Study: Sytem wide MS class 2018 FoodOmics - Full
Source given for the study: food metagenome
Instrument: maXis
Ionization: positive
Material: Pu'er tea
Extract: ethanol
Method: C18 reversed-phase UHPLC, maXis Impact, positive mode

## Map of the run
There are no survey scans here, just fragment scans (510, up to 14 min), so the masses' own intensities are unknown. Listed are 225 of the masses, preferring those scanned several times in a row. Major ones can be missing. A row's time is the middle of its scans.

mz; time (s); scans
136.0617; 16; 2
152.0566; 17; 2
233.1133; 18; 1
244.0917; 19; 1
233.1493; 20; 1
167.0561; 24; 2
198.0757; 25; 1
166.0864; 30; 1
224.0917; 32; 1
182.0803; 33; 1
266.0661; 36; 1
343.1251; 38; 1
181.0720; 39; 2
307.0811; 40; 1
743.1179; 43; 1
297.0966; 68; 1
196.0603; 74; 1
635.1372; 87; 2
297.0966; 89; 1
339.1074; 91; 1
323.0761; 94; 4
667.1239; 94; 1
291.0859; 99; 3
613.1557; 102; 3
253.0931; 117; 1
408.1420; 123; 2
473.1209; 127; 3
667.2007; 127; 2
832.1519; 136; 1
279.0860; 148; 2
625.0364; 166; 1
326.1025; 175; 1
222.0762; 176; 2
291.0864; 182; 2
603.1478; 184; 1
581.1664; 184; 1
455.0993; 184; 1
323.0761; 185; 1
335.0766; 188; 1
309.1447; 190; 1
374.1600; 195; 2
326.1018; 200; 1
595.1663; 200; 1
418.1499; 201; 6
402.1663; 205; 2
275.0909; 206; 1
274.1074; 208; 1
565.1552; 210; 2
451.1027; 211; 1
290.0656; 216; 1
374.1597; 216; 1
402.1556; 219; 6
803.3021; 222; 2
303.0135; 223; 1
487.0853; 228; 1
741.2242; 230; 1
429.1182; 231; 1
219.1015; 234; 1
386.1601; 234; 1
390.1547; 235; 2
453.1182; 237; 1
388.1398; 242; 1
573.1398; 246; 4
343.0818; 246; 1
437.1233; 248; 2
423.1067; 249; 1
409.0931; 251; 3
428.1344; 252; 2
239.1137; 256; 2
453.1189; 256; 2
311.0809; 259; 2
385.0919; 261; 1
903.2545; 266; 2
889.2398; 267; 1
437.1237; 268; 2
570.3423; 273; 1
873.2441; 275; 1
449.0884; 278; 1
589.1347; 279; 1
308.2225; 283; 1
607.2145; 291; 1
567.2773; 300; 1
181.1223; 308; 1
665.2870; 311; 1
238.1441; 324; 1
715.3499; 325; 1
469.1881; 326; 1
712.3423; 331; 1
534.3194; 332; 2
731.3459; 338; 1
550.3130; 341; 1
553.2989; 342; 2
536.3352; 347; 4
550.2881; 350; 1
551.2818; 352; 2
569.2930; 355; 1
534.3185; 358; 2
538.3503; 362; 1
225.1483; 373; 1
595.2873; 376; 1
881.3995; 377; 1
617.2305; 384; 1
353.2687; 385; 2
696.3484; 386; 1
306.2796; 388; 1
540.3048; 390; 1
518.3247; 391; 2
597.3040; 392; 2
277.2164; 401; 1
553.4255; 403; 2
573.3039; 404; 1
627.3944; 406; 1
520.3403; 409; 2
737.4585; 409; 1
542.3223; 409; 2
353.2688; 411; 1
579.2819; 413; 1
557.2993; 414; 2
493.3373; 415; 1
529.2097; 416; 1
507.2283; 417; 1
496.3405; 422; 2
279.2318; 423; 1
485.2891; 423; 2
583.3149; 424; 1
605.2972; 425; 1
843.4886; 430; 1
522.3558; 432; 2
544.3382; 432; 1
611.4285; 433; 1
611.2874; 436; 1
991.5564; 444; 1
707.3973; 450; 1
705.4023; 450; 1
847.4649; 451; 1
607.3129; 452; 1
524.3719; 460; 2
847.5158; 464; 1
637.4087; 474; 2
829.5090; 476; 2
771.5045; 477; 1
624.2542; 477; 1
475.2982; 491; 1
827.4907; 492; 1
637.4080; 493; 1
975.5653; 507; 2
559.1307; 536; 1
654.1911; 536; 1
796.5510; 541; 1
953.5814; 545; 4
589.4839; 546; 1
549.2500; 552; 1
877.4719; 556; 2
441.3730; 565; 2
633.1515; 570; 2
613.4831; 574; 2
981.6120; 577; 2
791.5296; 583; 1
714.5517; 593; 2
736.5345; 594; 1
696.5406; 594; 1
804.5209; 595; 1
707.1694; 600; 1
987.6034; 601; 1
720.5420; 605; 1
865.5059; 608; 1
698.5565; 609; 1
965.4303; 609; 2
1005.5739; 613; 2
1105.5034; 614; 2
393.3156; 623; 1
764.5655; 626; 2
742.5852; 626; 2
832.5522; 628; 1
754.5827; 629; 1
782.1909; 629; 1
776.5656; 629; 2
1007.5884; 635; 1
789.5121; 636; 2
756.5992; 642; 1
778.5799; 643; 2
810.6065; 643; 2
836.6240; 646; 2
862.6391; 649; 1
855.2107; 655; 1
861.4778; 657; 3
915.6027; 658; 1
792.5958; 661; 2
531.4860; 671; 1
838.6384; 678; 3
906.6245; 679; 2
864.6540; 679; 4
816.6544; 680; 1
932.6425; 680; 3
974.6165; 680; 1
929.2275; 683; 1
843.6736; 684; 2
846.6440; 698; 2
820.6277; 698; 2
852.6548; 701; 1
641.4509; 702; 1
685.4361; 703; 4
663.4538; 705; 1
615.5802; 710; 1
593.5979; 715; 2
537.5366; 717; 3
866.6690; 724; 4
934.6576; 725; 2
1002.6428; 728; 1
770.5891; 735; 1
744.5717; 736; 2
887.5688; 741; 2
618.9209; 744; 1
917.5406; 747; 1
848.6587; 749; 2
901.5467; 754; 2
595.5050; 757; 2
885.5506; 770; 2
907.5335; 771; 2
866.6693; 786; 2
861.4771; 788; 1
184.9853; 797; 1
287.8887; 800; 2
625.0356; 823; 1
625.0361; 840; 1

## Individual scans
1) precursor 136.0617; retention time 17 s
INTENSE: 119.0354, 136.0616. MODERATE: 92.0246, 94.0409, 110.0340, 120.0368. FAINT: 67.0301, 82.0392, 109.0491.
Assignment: Putatively Adenine (C5H5N5, [M+H]+): Nc1ncnc2[nH]cnc12.
Peak formulas, by exact mass: 136.0616 C5H6N5+ precursor; 119.0354 C5H3N4+ (loss of NH3); 94.0409 C4H4N3+ (loss of CH2N2); 92.0246 C4H2N3+ (loss of CH4N2); 82.0392 C3H4N3+ (loss of C2H2N2)

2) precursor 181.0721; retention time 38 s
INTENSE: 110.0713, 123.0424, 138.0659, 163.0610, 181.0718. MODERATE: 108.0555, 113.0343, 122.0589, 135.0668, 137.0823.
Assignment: Theobromine, C7H8N4O2, [M+H]+, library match (level 2). SMILES Cn1cnc2c1c(=O)[nH]c(=O)n2C.
Peak formulas, by exact mass: 181.0718 C7H9N4O2+ precursor; 163.0610 C7H7N4O+ (loss of H2O); 138.0659 C6H8N3O+ (loss of HNCO); 137.0823 C6H9N4+ (loss of CO2); 135.0668 C6H7N4+ (loss of CH2O2); 123.0424 C5H5N3O+•; 122.0589 C5H6N4+•; 113.0343 C4H5N2O2+ (loss of C3H4N2); 110.0713 C5H8N3+ (loss of C2HNO2); 108.0555 C5H6N3+ (loss of C2H3NO2)

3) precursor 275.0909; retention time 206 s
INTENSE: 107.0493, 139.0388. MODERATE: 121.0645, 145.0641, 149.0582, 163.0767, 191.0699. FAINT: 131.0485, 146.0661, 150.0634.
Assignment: [M+H]+ of C15H14O5, probably Afzelechin, Oc1ccc(C2Oc3cc(O)cc(O)c3CC2O)cc1. (p = 0.86).
Candidates for C15H14O5 [M+H]+, with the chance of each: Afzelechin, Oc1ccc(C2Oc3cc(O)cc(O)c3CC2O)cc1 0.86; other 0.14
Peak formulas, by exact mass: 191.0699 C11H11O3+ (loss of C4H4O2); 145.0641 C10H9O+; 139.0388 C7H7O3+; 131.0485 C9H7O+; 121.0645 C8H9O+; 107.0493 C7H7O+ hydroxybenzyl

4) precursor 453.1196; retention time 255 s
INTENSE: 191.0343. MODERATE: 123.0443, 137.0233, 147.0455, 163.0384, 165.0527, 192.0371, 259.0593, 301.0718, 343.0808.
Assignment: [M+H]+ of C24H20O9; best candidate, uncertain: Cinchonain-Ib, O=C1CC(c2ccc(O)c(O)c2)c2c(cc(O)c3c2OC(c2ccc(O)c(O)c2)C(O)C3)O1. (p = 0.67).
Candidates for C24H20O9 [M+H]+, with the chance of each: Cinchonain-Ib, O=C1CC(c2ccc(O)c(O)c2)c2c(cc(O)c3c2OC(c2ccc(O)c(O)c2)C(O)C3)O1 0.67; cinchonain Id, O=C1CC(c2ccc(O)c(O)c2)c2c(O)cc3c(c2O1)CC(O)C(c1ccc(O)c(O)c1)O3 0.05; O=C1CC(c2ccc(O)c(O)c2)c2c(cc3c(c2O)CC(O)C(c2ccc(O)c(O)c2)O3)O1 0.04; other 0.24
Peak formulas, by exact mass: 343.0808 C18H15O7+; 301.0718 C16H13O6+; 259.0593 C14H11O5+; 191.0343 C10H7O4+; 163.0384 C9H7O3+; 137.0233 C7H5O3+; 123.0443 C7H7O2+

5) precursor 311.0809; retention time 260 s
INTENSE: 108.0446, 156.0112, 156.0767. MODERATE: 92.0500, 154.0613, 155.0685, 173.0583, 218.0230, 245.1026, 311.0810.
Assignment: [M+H]+ of C12H14N4O4S, probably Sulfadimethoxine, COc1cc(NS(=O)(=O)c2ccc(N)cc2)nc(OC)n1. (p = 0.79).
Candidates for C12H14N4O4S [M+H]+, with the chance of each: Sulfadimethoxine, COc1cc(NS(=O)(=O)c2ccc(N)cc2)nc(OC)n1 0.79; sulphamoprine, COc1cc(OC)nc(NS(=O)(=O)c2ccc(N)cc2)n1 0.09; Sulfadoxine, COc1ncnc(NS(=O)(=O)c2ccc(N)cc2)c1OC 0.05; other 0.07
Peak formulas, by exact mass: 311.0810 C12H15N4O4S+ precursor; 245.1026 C12H13N4O2+ (loss of H2O2S); 218.0230 C6H8N3O4S+ (*S(=O)(=O)Nc1cc(OC)nc(OC)n1); 156.0767 C6H10N3O2+ (*Nc1cc(OC)nc(OC)n1); 156.0112 C6H6NO2S+ (*S(=O)(=O)c1ccc(N)cc1); 154.0613 C6H8N3O2+ (*Nc1cc(OC)nc(OC)n1); 108.0446 C6H6NO+; 92.0500 C6H6N+ (*c1ccc(N)cc1)

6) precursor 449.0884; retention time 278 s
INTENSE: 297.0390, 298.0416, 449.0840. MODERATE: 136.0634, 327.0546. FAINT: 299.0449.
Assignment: [M+H]+ of C24H16O9, probably Mururin A, O=c1cc2oc3cc4c(c5oc(O)cc(c2cc1O)c35)CC(O)C(c1ccc(O)c(O)c1)O4. (p = 0.78).
Candidates for C24H16O9 [M+H]+, with the chance of each: Mururin A, O=c1cc2oc3cc4c(c5oc(O)cc(c2cc1O)c35)CC(O)C(c1ccc(O)c(O)c1)O4 0.78; other 0.22
Peak formulas, by exact mass: 449.0840 C24H17O9+ precursor; 297.0390 C16H9O6+

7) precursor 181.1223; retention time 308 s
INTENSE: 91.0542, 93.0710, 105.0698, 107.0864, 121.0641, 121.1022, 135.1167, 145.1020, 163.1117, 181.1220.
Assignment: [M+H]+ of C11H16O2, probably Dihydroactinidiolide, CC1(C)CCCC2(C)OC(=O)C=C12. (p = 0.79).
Candidates for C11H16O2 [M+H]+, with the chance of each: Dihydroactinidiolide, CC1(C)CCCC2(C)OC(=O)C=C12 0.79; other 0.21
Peak formulas, by exact mass: 181.1220 C11H17O2+ precursor; 163.1117 C11H15O+ (loss of H2O); 145.1020 C11H13+ (loss of 2 H2O); 135.1167 C10H15+ (loss of CH2O2); 121.0641 C8H9O+ (loss of C3H8O); 107.0864 C8H11+ (loss of C3H6O2); 105.0698 C8H9+ (loss of C3H8O2); 91.0542 C7H7+ (loss of C4H10O2)

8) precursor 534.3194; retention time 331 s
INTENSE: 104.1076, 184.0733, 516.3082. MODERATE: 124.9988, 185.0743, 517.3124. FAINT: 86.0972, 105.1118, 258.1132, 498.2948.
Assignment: Likely the lipid PC 18:2 (C26H48NO8P, [M+H]+). (p = 0.86).
Peak formulas, by exact mass: 516.3082 C26H47NO7P+ (loss of H2O); 258.1132 C15H16NO3+; 184.0733 C5H15NO4P+; 104.1076 C5H14NO+

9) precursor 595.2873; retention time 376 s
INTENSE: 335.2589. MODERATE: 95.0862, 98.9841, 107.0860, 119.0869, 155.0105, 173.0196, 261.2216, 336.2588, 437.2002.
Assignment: Likely the lipid LPI 18:3 (C27H47O12P, [M+H]+). (p = 0.76).
Peak formulas, by exact mass: 335.2589 C21H35O3+; 261.2216 C18H29O+; 155.0105 C3H8O5P+; 107.0860 C8H11+; 98.9841 H4O4P+; 95.0862 C7H11+

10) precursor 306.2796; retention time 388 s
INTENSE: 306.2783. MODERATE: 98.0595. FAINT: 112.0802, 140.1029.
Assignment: Tentatively the lipid FA 16:2 amide of pyrrolidine (C20H35NO, [M+H]+). (p = 0.66).
Peak formulas, by exact mass: 306.2783 C20H36NO+ precursor; 98.0595 C5H8NO+

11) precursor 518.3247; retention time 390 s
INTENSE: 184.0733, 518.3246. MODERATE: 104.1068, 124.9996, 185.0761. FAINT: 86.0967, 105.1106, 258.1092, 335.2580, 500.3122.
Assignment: lysophosphatidylcholine; LPC 18:3; C26H48NO7P; [M+H]+.
Peak formulas, by exact mass: 518.3246 C26H49NO7P+ precursor; 500.3122 C26H47NO6P+ (loss of H2O); 184.0733 C5H15NO4P+; 124.9996 C2H6O4P+; 104.1068 C5H14NO+; 86.0967 C5H12N+

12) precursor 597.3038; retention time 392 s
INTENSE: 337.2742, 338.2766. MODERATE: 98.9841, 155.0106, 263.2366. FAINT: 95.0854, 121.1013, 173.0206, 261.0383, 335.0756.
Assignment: Tentatively the lipid LPI 18:2 (C27H49O12P, [M+H]+). (p = 0.67).
Peak formulas, by exact mass: 337.2742 C21H37O3+; 263.2366 C18H31O+; 261.0383 C13H9O6+; 155.0106 C3H8O5P+; 98.9841 H4O4P+

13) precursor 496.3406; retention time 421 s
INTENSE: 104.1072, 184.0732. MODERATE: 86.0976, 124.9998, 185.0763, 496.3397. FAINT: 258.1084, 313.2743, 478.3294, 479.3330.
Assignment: lysophosphatidylcholine; LPC 16:0; C24H50NO7P; [M+H]+.
Peak formulas, by exact mass: 496.3397 C24H51NO7P+ precursor; 478.3294 C24H49NO6P+ (loss of H2O); 313.2743 C19H37O3+; 184.0732 C5H15NO4P+; 124.9998 C2H6O4P+; 104.1072 C5H14NO+

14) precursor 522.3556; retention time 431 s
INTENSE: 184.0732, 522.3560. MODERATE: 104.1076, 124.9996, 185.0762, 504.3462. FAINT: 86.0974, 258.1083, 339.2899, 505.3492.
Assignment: LPC 18:1, C26H52NO7P, [M+H]+; lysophosphatidylcholine by its class-specific fragments.
Peak formulas, by exact mass: 522.3560 C26H53NO7P+ precursor; 504.3462 C26H51NO6P+ (loss of H2O); 184.0732 C5H15NO4P+; 124.9996 C2H6O4P+; 104.1076 C5H14NO+

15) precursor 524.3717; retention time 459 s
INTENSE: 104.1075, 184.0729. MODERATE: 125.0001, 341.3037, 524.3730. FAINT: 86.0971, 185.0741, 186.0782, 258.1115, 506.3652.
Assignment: Level 3: LPC 18:0 | C26H54NO7P | [M+H]+.
Peak formulas, by exact mass: 524.3730 C26H55NO7P+ precursor; 341.3037 C21H41O3+; 184.0729 C5H15NO4P+; 125.0001 C2H6O4P+; 104.1075 C5H14NO+

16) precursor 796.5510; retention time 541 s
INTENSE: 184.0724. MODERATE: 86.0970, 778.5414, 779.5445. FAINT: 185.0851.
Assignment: Likely the lipid PC 36:5;O (C44H78NO9P, [M+H]+). (p = 0.88).
Peak formulas, by exact mass: 779.5445 C44H78NO8P+•; 184.0724 C5H15NO4P+; 86.0970 C5H12N+

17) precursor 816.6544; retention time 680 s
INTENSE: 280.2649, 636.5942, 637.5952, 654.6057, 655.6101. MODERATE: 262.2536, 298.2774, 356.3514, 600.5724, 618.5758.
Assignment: Tentatively the lipid HexCer 40:1;O4 (C46H89NO10, [M+H]+). (p = 0.67).
Peak formulas, by exact mass: 654.6057 C40H80NO5+; 636.5942 C40H78NO4+; 618.5758 C44H74O+•; 356.3514 C22H46NO2+; 262.2536 C18H32N+

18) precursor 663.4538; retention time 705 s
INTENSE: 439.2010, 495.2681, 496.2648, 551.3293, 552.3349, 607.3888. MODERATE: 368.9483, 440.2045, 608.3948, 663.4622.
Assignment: C42H63O4P, seen as [M+H]+. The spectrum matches Tris(2,4-di-tert-butylphenyl)phosphate, CC(C)(C)c1ccc(OP(=O)(Oc2ccc(C(C)(C)C)cc2C(C)(C)C)Oc2ccc(C(C)(C)C)cc2C(C)(C)C)c(C(C)(C)C)c1 (MSI level 2).
Peak formulas, by exact mass: 607.3888 C38H56O4P+ (loss of C4H8); 551.3293 C34H48O4P+

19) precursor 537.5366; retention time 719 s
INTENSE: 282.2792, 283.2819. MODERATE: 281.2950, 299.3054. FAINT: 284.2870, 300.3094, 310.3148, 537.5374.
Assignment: Tentatively N-[2-(hexadecanoylamino)ethyl]hexadecanamide, CCCCCCCCCCCCCCCC(=O)NCCNC(=O)CCCCCCCCCCCCCCC or a related isomer (C34H68N2O2, [M+H]+). (p = 0.68).
Peak formulas, by exact mass: 537.5374 C34H69N2O2+ precursor; 299.3054 C18H39N2O+; 282.2792 C18H36NO+; 281.2950 C18H37N2+

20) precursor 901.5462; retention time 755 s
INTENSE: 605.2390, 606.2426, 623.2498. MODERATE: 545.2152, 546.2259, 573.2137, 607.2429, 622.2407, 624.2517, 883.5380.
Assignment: Tentatively C=Cc1c(C)c2cc3nc(c4c5[nH]c(cc6nc(cc1[nH]2)C(C=O)=C6CC)c(C)c5C(=O)C4(O)C(=O)OC)C(CCC(=O)OCC=C(C)CCCC(C)CCCC(C)CCCC(C)C)C3C or a related isomer (C55H72N4O7, [M+H]+). (p = 0.52).
Peak formulas, by exact mass: 883.5380 C55H71N4O6+ (loss of H2O); 623.2498 C35H35N4O7+; 605.2390 C35H33N4O6+; 573.2137 C34H29N4O5+; 545.2152 C30H31N3O7+•

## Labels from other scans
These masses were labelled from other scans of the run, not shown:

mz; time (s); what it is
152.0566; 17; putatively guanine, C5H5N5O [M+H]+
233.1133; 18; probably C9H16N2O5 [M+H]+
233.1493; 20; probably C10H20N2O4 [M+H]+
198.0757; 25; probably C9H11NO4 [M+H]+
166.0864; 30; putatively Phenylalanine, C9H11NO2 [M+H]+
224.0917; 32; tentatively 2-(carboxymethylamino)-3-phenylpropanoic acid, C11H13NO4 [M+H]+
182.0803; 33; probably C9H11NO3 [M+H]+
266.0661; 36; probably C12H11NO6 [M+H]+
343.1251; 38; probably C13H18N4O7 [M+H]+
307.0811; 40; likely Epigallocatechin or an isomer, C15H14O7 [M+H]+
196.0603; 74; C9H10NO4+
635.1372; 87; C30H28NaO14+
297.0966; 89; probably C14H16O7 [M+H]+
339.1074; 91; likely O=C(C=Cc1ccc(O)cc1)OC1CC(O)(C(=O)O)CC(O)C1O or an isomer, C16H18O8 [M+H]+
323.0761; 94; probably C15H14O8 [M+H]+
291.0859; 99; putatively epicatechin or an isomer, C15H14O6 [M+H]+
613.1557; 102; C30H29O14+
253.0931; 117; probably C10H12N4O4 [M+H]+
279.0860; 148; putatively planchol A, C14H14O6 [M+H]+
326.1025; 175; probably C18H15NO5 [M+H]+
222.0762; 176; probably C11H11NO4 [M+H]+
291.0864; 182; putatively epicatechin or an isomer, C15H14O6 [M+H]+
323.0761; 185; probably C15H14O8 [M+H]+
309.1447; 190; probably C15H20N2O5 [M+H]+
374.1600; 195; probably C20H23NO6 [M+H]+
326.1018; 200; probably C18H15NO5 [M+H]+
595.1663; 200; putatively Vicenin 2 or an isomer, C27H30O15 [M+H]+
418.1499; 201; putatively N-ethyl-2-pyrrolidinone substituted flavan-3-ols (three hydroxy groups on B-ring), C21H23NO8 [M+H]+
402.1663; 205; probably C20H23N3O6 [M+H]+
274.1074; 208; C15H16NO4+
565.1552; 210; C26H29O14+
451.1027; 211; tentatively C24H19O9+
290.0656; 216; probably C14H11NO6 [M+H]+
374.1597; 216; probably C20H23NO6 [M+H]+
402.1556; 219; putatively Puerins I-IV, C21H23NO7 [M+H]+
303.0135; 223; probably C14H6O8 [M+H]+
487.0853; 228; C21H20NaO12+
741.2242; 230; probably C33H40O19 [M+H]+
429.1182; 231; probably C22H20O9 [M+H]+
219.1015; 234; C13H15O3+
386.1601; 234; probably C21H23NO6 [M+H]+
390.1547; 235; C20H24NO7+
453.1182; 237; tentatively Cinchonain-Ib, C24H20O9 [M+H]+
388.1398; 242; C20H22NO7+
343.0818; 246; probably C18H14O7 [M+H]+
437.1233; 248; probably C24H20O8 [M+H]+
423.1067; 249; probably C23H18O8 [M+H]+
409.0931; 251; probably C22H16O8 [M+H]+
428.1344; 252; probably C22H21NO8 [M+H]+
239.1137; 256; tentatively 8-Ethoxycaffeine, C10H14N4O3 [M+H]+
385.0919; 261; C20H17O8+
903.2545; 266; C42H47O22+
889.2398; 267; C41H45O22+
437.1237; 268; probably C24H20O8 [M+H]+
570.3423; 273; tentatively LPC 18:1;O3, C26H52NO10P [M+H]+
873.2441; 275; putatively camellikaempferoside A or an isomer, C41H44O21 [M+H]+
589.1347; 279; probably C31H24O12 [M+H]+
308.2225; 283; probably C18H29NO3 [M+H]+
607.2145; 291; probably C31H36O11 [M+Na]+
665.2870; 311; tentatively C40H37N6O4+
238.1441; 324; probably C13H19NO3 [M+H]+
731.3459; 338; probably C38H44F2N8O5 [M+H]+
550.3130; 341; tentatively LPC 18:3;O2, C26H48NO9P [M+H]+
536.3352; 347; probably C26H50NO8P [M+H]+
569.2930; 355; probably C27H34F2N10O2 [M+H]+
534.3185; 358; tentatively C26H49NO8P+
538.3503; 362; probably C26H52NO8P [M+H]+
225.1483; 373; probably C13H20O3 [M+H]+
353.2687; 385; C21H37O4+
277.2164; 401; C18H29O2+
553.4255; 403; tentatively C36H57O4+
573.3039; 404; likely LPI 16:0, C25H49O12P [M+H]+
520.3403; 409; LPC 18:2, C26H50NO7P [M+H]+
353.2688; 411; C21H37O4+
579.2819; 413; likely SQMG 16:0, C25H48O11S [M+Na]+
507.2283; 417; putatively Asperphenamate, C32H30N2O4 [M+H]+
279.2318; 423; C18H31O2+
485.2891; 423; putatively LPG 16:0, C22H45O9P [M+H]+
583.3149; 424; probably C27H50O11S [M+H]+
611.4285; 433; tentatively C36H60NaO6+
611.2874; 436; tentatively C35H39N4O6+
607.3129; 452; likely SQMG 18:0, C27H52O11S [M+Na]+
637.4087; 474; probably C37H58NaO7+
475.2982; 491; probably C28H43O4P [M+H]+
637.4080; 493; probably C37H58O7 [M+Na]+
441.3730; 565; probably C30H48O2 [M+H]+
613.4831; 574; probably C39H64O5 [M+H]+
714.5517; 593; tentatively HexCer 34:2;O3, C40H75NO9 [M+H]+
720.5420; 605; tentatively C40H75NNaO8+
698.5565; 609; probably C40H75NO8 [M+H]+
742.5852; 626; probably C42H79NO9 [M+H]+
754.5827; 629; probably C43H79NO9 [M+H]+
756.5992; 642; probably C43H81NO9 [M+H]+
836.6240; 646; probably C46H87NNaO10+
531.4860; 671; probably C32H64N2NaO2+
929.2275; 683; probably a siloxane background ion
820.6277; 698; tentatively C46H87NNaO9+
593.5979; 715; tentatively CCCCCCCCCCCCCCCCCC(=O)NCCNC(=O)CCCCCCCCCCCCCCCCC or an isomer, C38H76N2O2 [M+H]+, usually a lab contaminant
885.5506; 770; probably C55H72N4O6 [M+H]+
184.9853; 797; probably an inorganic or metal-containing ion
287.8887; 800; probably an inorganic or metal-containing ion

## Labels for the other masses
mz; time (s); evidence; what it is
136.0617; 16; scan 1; putatively Adenine, C5H5N5 [M+H]+
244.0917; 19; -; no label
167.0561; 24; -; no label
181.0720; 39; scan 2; putatively Theobromine, C7H8N4O2 [M+H]+
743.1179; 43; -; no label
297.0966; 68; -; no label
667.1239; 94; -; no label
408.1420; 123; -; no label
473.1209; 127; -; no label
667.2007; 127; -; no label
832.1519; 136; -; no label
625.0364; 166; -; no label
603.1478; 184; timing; probably [2M+Na]+ of the molecule that gives 291.0864 (putatively epicatechin or an isomer)
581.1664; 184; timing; probably [2M+H]+ of the molecule that gives 291.0864 (putatively epicatechin or an isomer)
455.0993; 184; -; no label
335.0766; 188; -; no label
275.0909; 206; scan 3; likely Afzelechin, C15H14O5 [M+H]+
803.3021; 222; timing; probably [2M+H]+ of the molecule that gives 402.1556 (putatively Puerins I-IV)
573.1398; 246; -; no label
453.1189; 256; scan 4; tentatively Cinchonain-Ib, C24H20O9 [M+H]+
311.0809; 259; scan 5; likely Sulfadimethoxine, C12H14N4O4S [M+H]+, often an added standard
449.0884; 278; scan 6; likely Mururin A, C24H16O9 [M+H]+
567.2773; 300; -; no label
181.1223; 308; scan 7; likely Dihydroactinidiolide, C11H16O2 [M+H]+
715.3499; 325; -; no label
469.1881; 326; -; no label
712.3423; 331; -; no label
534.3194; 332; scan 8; likely PC 18:2, C26H48NO8P [M+H]+
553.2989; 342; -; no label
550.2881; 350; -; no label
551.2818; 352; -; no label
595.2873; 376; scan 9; likely LPI 18:3, C27H47O12P [M+H]+
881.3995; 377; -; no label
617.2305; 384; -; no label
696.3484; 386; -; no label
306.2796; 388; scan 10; tentatively FA 16:2 amide of pyrrolidine, C20H35NO [M+H]+
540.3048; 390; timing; probably [M+Na]+ of the molecule that gives 518.3247 (LPC 18:3)
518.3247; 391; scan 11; LPC 18:3, C26H48NO7P [M+H]+
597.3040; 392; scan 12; tentatively LPI 18:2, C27H49O12P [M+H]+
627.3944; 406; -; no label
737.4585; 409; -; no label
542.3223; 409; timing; probably [M+Na]+ of the molecule that gives 520.3403 (LPC 18:2)
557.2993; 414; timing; probably [M+H]+ of the molecule that gives 579.2819 (likely SQMG 16:0)
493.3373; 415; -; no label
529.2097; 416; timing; probably [M+Na]+ of the molecule that gives 507.2283 (putatively Asperphenamate)
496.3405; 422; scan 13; LPC 16:0, C24H50NO7P [M+H]+
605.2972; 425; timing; probably [M+Na]+ of the molecule that gives 583.3149 (C27H50O11S)
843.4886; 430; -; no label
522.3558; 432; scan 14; LPC 18:1, C26H52NO7P [M+H]+
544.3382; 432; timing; probably [M+Na]+ of the molecule that gives 522.3558 (LPC 18:1)
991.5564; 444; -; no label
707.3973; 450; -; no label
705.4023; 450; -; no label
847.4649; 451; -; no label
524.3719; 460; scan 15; LPC 18:0, C26H54NO7P [M+H]+
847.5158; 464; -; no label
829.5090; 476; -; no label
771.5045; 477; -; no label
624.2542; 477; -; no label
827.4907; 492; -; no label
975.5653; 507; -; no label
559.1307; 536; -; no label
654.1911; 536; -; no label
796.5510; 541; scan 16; likely PC 36:5;O, C44H78NO9P [M+H]+
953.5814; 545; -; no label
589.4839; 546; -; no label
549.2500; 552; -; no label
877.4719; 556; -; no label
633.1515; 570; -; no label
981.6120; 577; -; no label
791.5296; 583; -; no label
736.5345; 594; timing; probably [M+Na]+ of the molecule that gives 714.5517 (tentatively HexCer 34:2;O3)
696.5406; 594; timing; probably [M+H-H2O]+ of the molecule that gives 714.5517 (tentatively HexCer 34:2;O3)
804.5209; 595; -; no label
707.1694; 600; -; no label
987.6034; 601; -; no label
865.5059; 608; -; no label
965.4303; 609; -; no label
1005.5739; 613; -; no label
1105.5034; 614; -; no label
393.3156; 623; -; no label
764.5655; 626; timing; probably [M+Na]+ of the molecule that gives 742.5852 (C42H79NO9)
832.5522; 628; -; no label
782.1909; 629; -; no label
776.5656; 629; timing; probably [M+Na]+ of the molecule that gives 754.5827 (C43H79NO9)
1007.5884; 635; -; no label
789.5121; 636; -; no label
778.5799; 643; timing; probably [M+Na]+ of the molecule that gives 756.5992 (C43H81NO9)
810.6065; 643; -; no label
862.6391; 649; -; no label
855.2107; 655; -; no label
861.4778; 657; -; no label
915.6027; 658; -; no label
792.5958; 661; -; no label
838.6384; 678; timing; probably [M+Na]+ of the molecule that gives 816.6544 (tentatively HexCer 40:1;O4)
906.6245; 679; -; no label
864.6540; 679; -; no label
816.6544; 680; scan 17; tentatively HexCer 40:1;O4, C46H89NO10 [M+H]+
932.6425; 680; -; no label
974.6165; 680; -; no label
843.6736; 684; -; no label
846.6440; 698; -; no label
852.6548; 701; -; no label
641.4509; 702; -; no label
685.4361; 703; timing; probably [M+Na]+ of the molecule that gives 663.4538 (putatively Tris(2,4-di-tert-butylphenyl)phosphate), usually a lab contaminant
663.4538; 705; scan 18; putatively Tris(2,4-di-tert-butylphenyl)phosphate, C42H63O4P [M+H]+, usually a lab contaminant
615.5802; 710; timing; probably [M+Na]+ of the molecule that gives 593.5979 (C38H76N2O2), usually a lab contaminant
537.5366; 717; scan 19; tentatively N-[2-(hexadecanoylamino)ethyl]hexadecanamide or an isomer, C34H68N2O2 [M+H]+, usually a lab contaminant
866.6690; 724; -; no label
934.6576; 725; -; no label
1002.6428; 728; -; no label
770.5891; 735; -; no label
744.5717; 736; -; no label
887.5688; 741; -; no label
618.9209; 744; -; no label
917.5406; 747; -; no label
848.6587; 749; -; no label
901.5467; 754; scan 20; tentatively C=Cc1c(C)c2cc3nc(c4c5[nH]c(cc6nc(cc1[nH]2)C(C=O)=C6CC)c(C)c5C(=O)C4(O)C(=O)OC)C(CCC(=O)OCC=C(C)CCCC(C)CCCC(C)CCCC(C)C)C3C or an isomer, C55H72N4O7 [M+H]+
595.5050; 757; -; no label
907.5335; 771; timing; probably [M+Na]+ of the molecule that gives 885.5506 (C55H72N4O6)
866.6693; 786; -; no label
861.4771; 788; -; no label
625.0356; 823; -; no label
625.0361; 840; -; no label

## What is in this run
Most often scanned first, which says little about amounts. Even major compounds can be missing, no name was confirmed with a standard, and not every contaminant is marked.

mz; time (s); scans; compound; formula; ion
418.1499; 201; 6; putatively N-ethyl-2-pyrrolidinone substituted flavan-3-ols (three hydroxy groups on B-ring); C21H23NO8; [M+H]+
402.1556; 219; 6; putatively Puerins I-IV; C21H23NO7; [M+H]+
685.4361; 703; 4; putatively Tris(2,4-di-tert-butylphenyl)phosphate, usually a lab contaminant; C42H63O4P; probably [M+Na]+
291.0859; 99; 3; putatively epicatechin or an isomer; C15H14O6; [M+H]+
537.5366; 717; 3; tentatively N-[2-(hexadecanoylamino)ethyl]hexadecanamide or an isomer, usually a lab contaminant; C34H68N2O2; [M+H]+
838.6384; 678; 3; tentatively HexCer 40:1;O4; C46H89NO10; probably [M+Na]+
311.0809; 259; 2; likely Sulfadimethoxine, often an added standard; C12H14N4O4S; [M+H]+
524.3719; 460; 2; LPC 18:0; C26H54NO7P; [M+H]+
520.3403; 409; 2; LPC 18:2; C26H50NO7P; [M+H]+
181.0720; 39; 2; putatively Theobromine; C7H8N4O2; [M+H]+
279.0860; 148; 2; putatively planchol A; C14H14O6; [M+H]+
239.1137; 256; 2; tentatively 8-Ethoxycaffeine; C10H14N4O3; [M+H]+
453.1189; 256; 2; tentatively Cinchonain-Ib; C24H20O9; [M+H]+
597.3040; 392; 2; tentatively LPI 18:2; C27H49O12P; [M+H]+
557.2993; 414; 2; likely SQMG 16:0; C25H48O11S; probably [M+H]+
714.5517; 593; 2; tentatively HexCer 34:2;O3; C40H75NO9; [M+H]+
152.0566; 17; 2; putatively guanine; C5H5N5O; [M+H]+
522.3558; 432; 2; LPC 18:1; C26H52NO7P; [M+H]+
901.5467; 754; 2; tentatively C=Cc1c(C)c2cc3nc(c4c5[nH]c(cc6nc(cc1[nH]2)C(C=O)=C6CC)c(C)c5C(=O)C4(O)C(=O)OC)C(CCC(=O)OCC=C(C)CCCC(C)CCCC(C)CCCC(C)C)C3C or an isomer; C55H72N4O7; [M+H]+
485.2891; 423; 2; putatively LPG 16:0; C22H45O9P; [M+H]+
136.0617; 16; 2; putatively Adenine; C5H5N5; [M+H]+
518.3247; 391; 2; LPC 18:3; C26H48NO7P; [M+H]+
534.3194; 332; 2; likely PC 18:2; C26H48NO8P; [M+H]+
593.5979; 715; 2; tentatively CCCCCCCCCCCCCCCCCC(=O)NCCNC(=O)CCCCCCCCCCCCCCCCC or an isomer, usually a lab contaminant; C38H76N2O2; [M+H]+
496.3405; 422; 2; LPC 16:0; C24H50NO7P; [M+H]+
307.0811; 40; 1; likely Epigallocatechin or an isomer; C15H14O7; [M+H]+
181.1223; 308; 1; likely Dihydroactinidiolide; C11H16O2; [M+H]+
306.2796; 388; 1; tentatively FA 16:2 amide of pyrrolidine; C20H35NO; [M+H]+
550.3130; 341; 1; tentatively LPC 18:3;O2; C26H48NO9P; [M+H]+
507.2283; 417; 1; putatively Asperphenamate; C32H30N2O4; [M+H]+
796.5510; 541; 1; likely PC 36:5;O; C44H78NO9P; [M+H]+
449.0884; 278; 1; likely Mururin A; C24H16O9; [M+H]+
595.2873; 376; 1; likely LPI 18:3; C27H47O12P; [M+H]+
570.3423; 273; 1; tentatively LPC 18:1;O3; C26H52NO10P; [M+H]+
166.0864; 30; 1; putatively Phenylalanine; C9H11NO2; [M+H]+
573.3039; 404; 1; likely LPI 16:0; C25H49O12P; [M+H]+
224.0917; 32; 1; tentatively 2-(carboxymethylamino)-3-phenylpropanoic acid; C11H13NO4; [M+H]+
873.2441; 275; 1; putatively camellikaempferoside A or an isomer; C41H44O21; [M+H]+
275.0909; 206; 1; likely Afzelechin; C15H14O5; [M+H]+
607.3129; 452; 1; likely SQMG 18:0; C27H52O11S; [M+Na]+
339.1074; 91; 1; likely O=C(C=Cc1ccc(O)cc1)OC1CC(O)(C(=O)O)CC(O)C1O or an isomer; C16H18O8; [M+H]+
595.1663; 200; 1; putatively Vicenin 2 or an isomer; C27H30O15; [M+H]+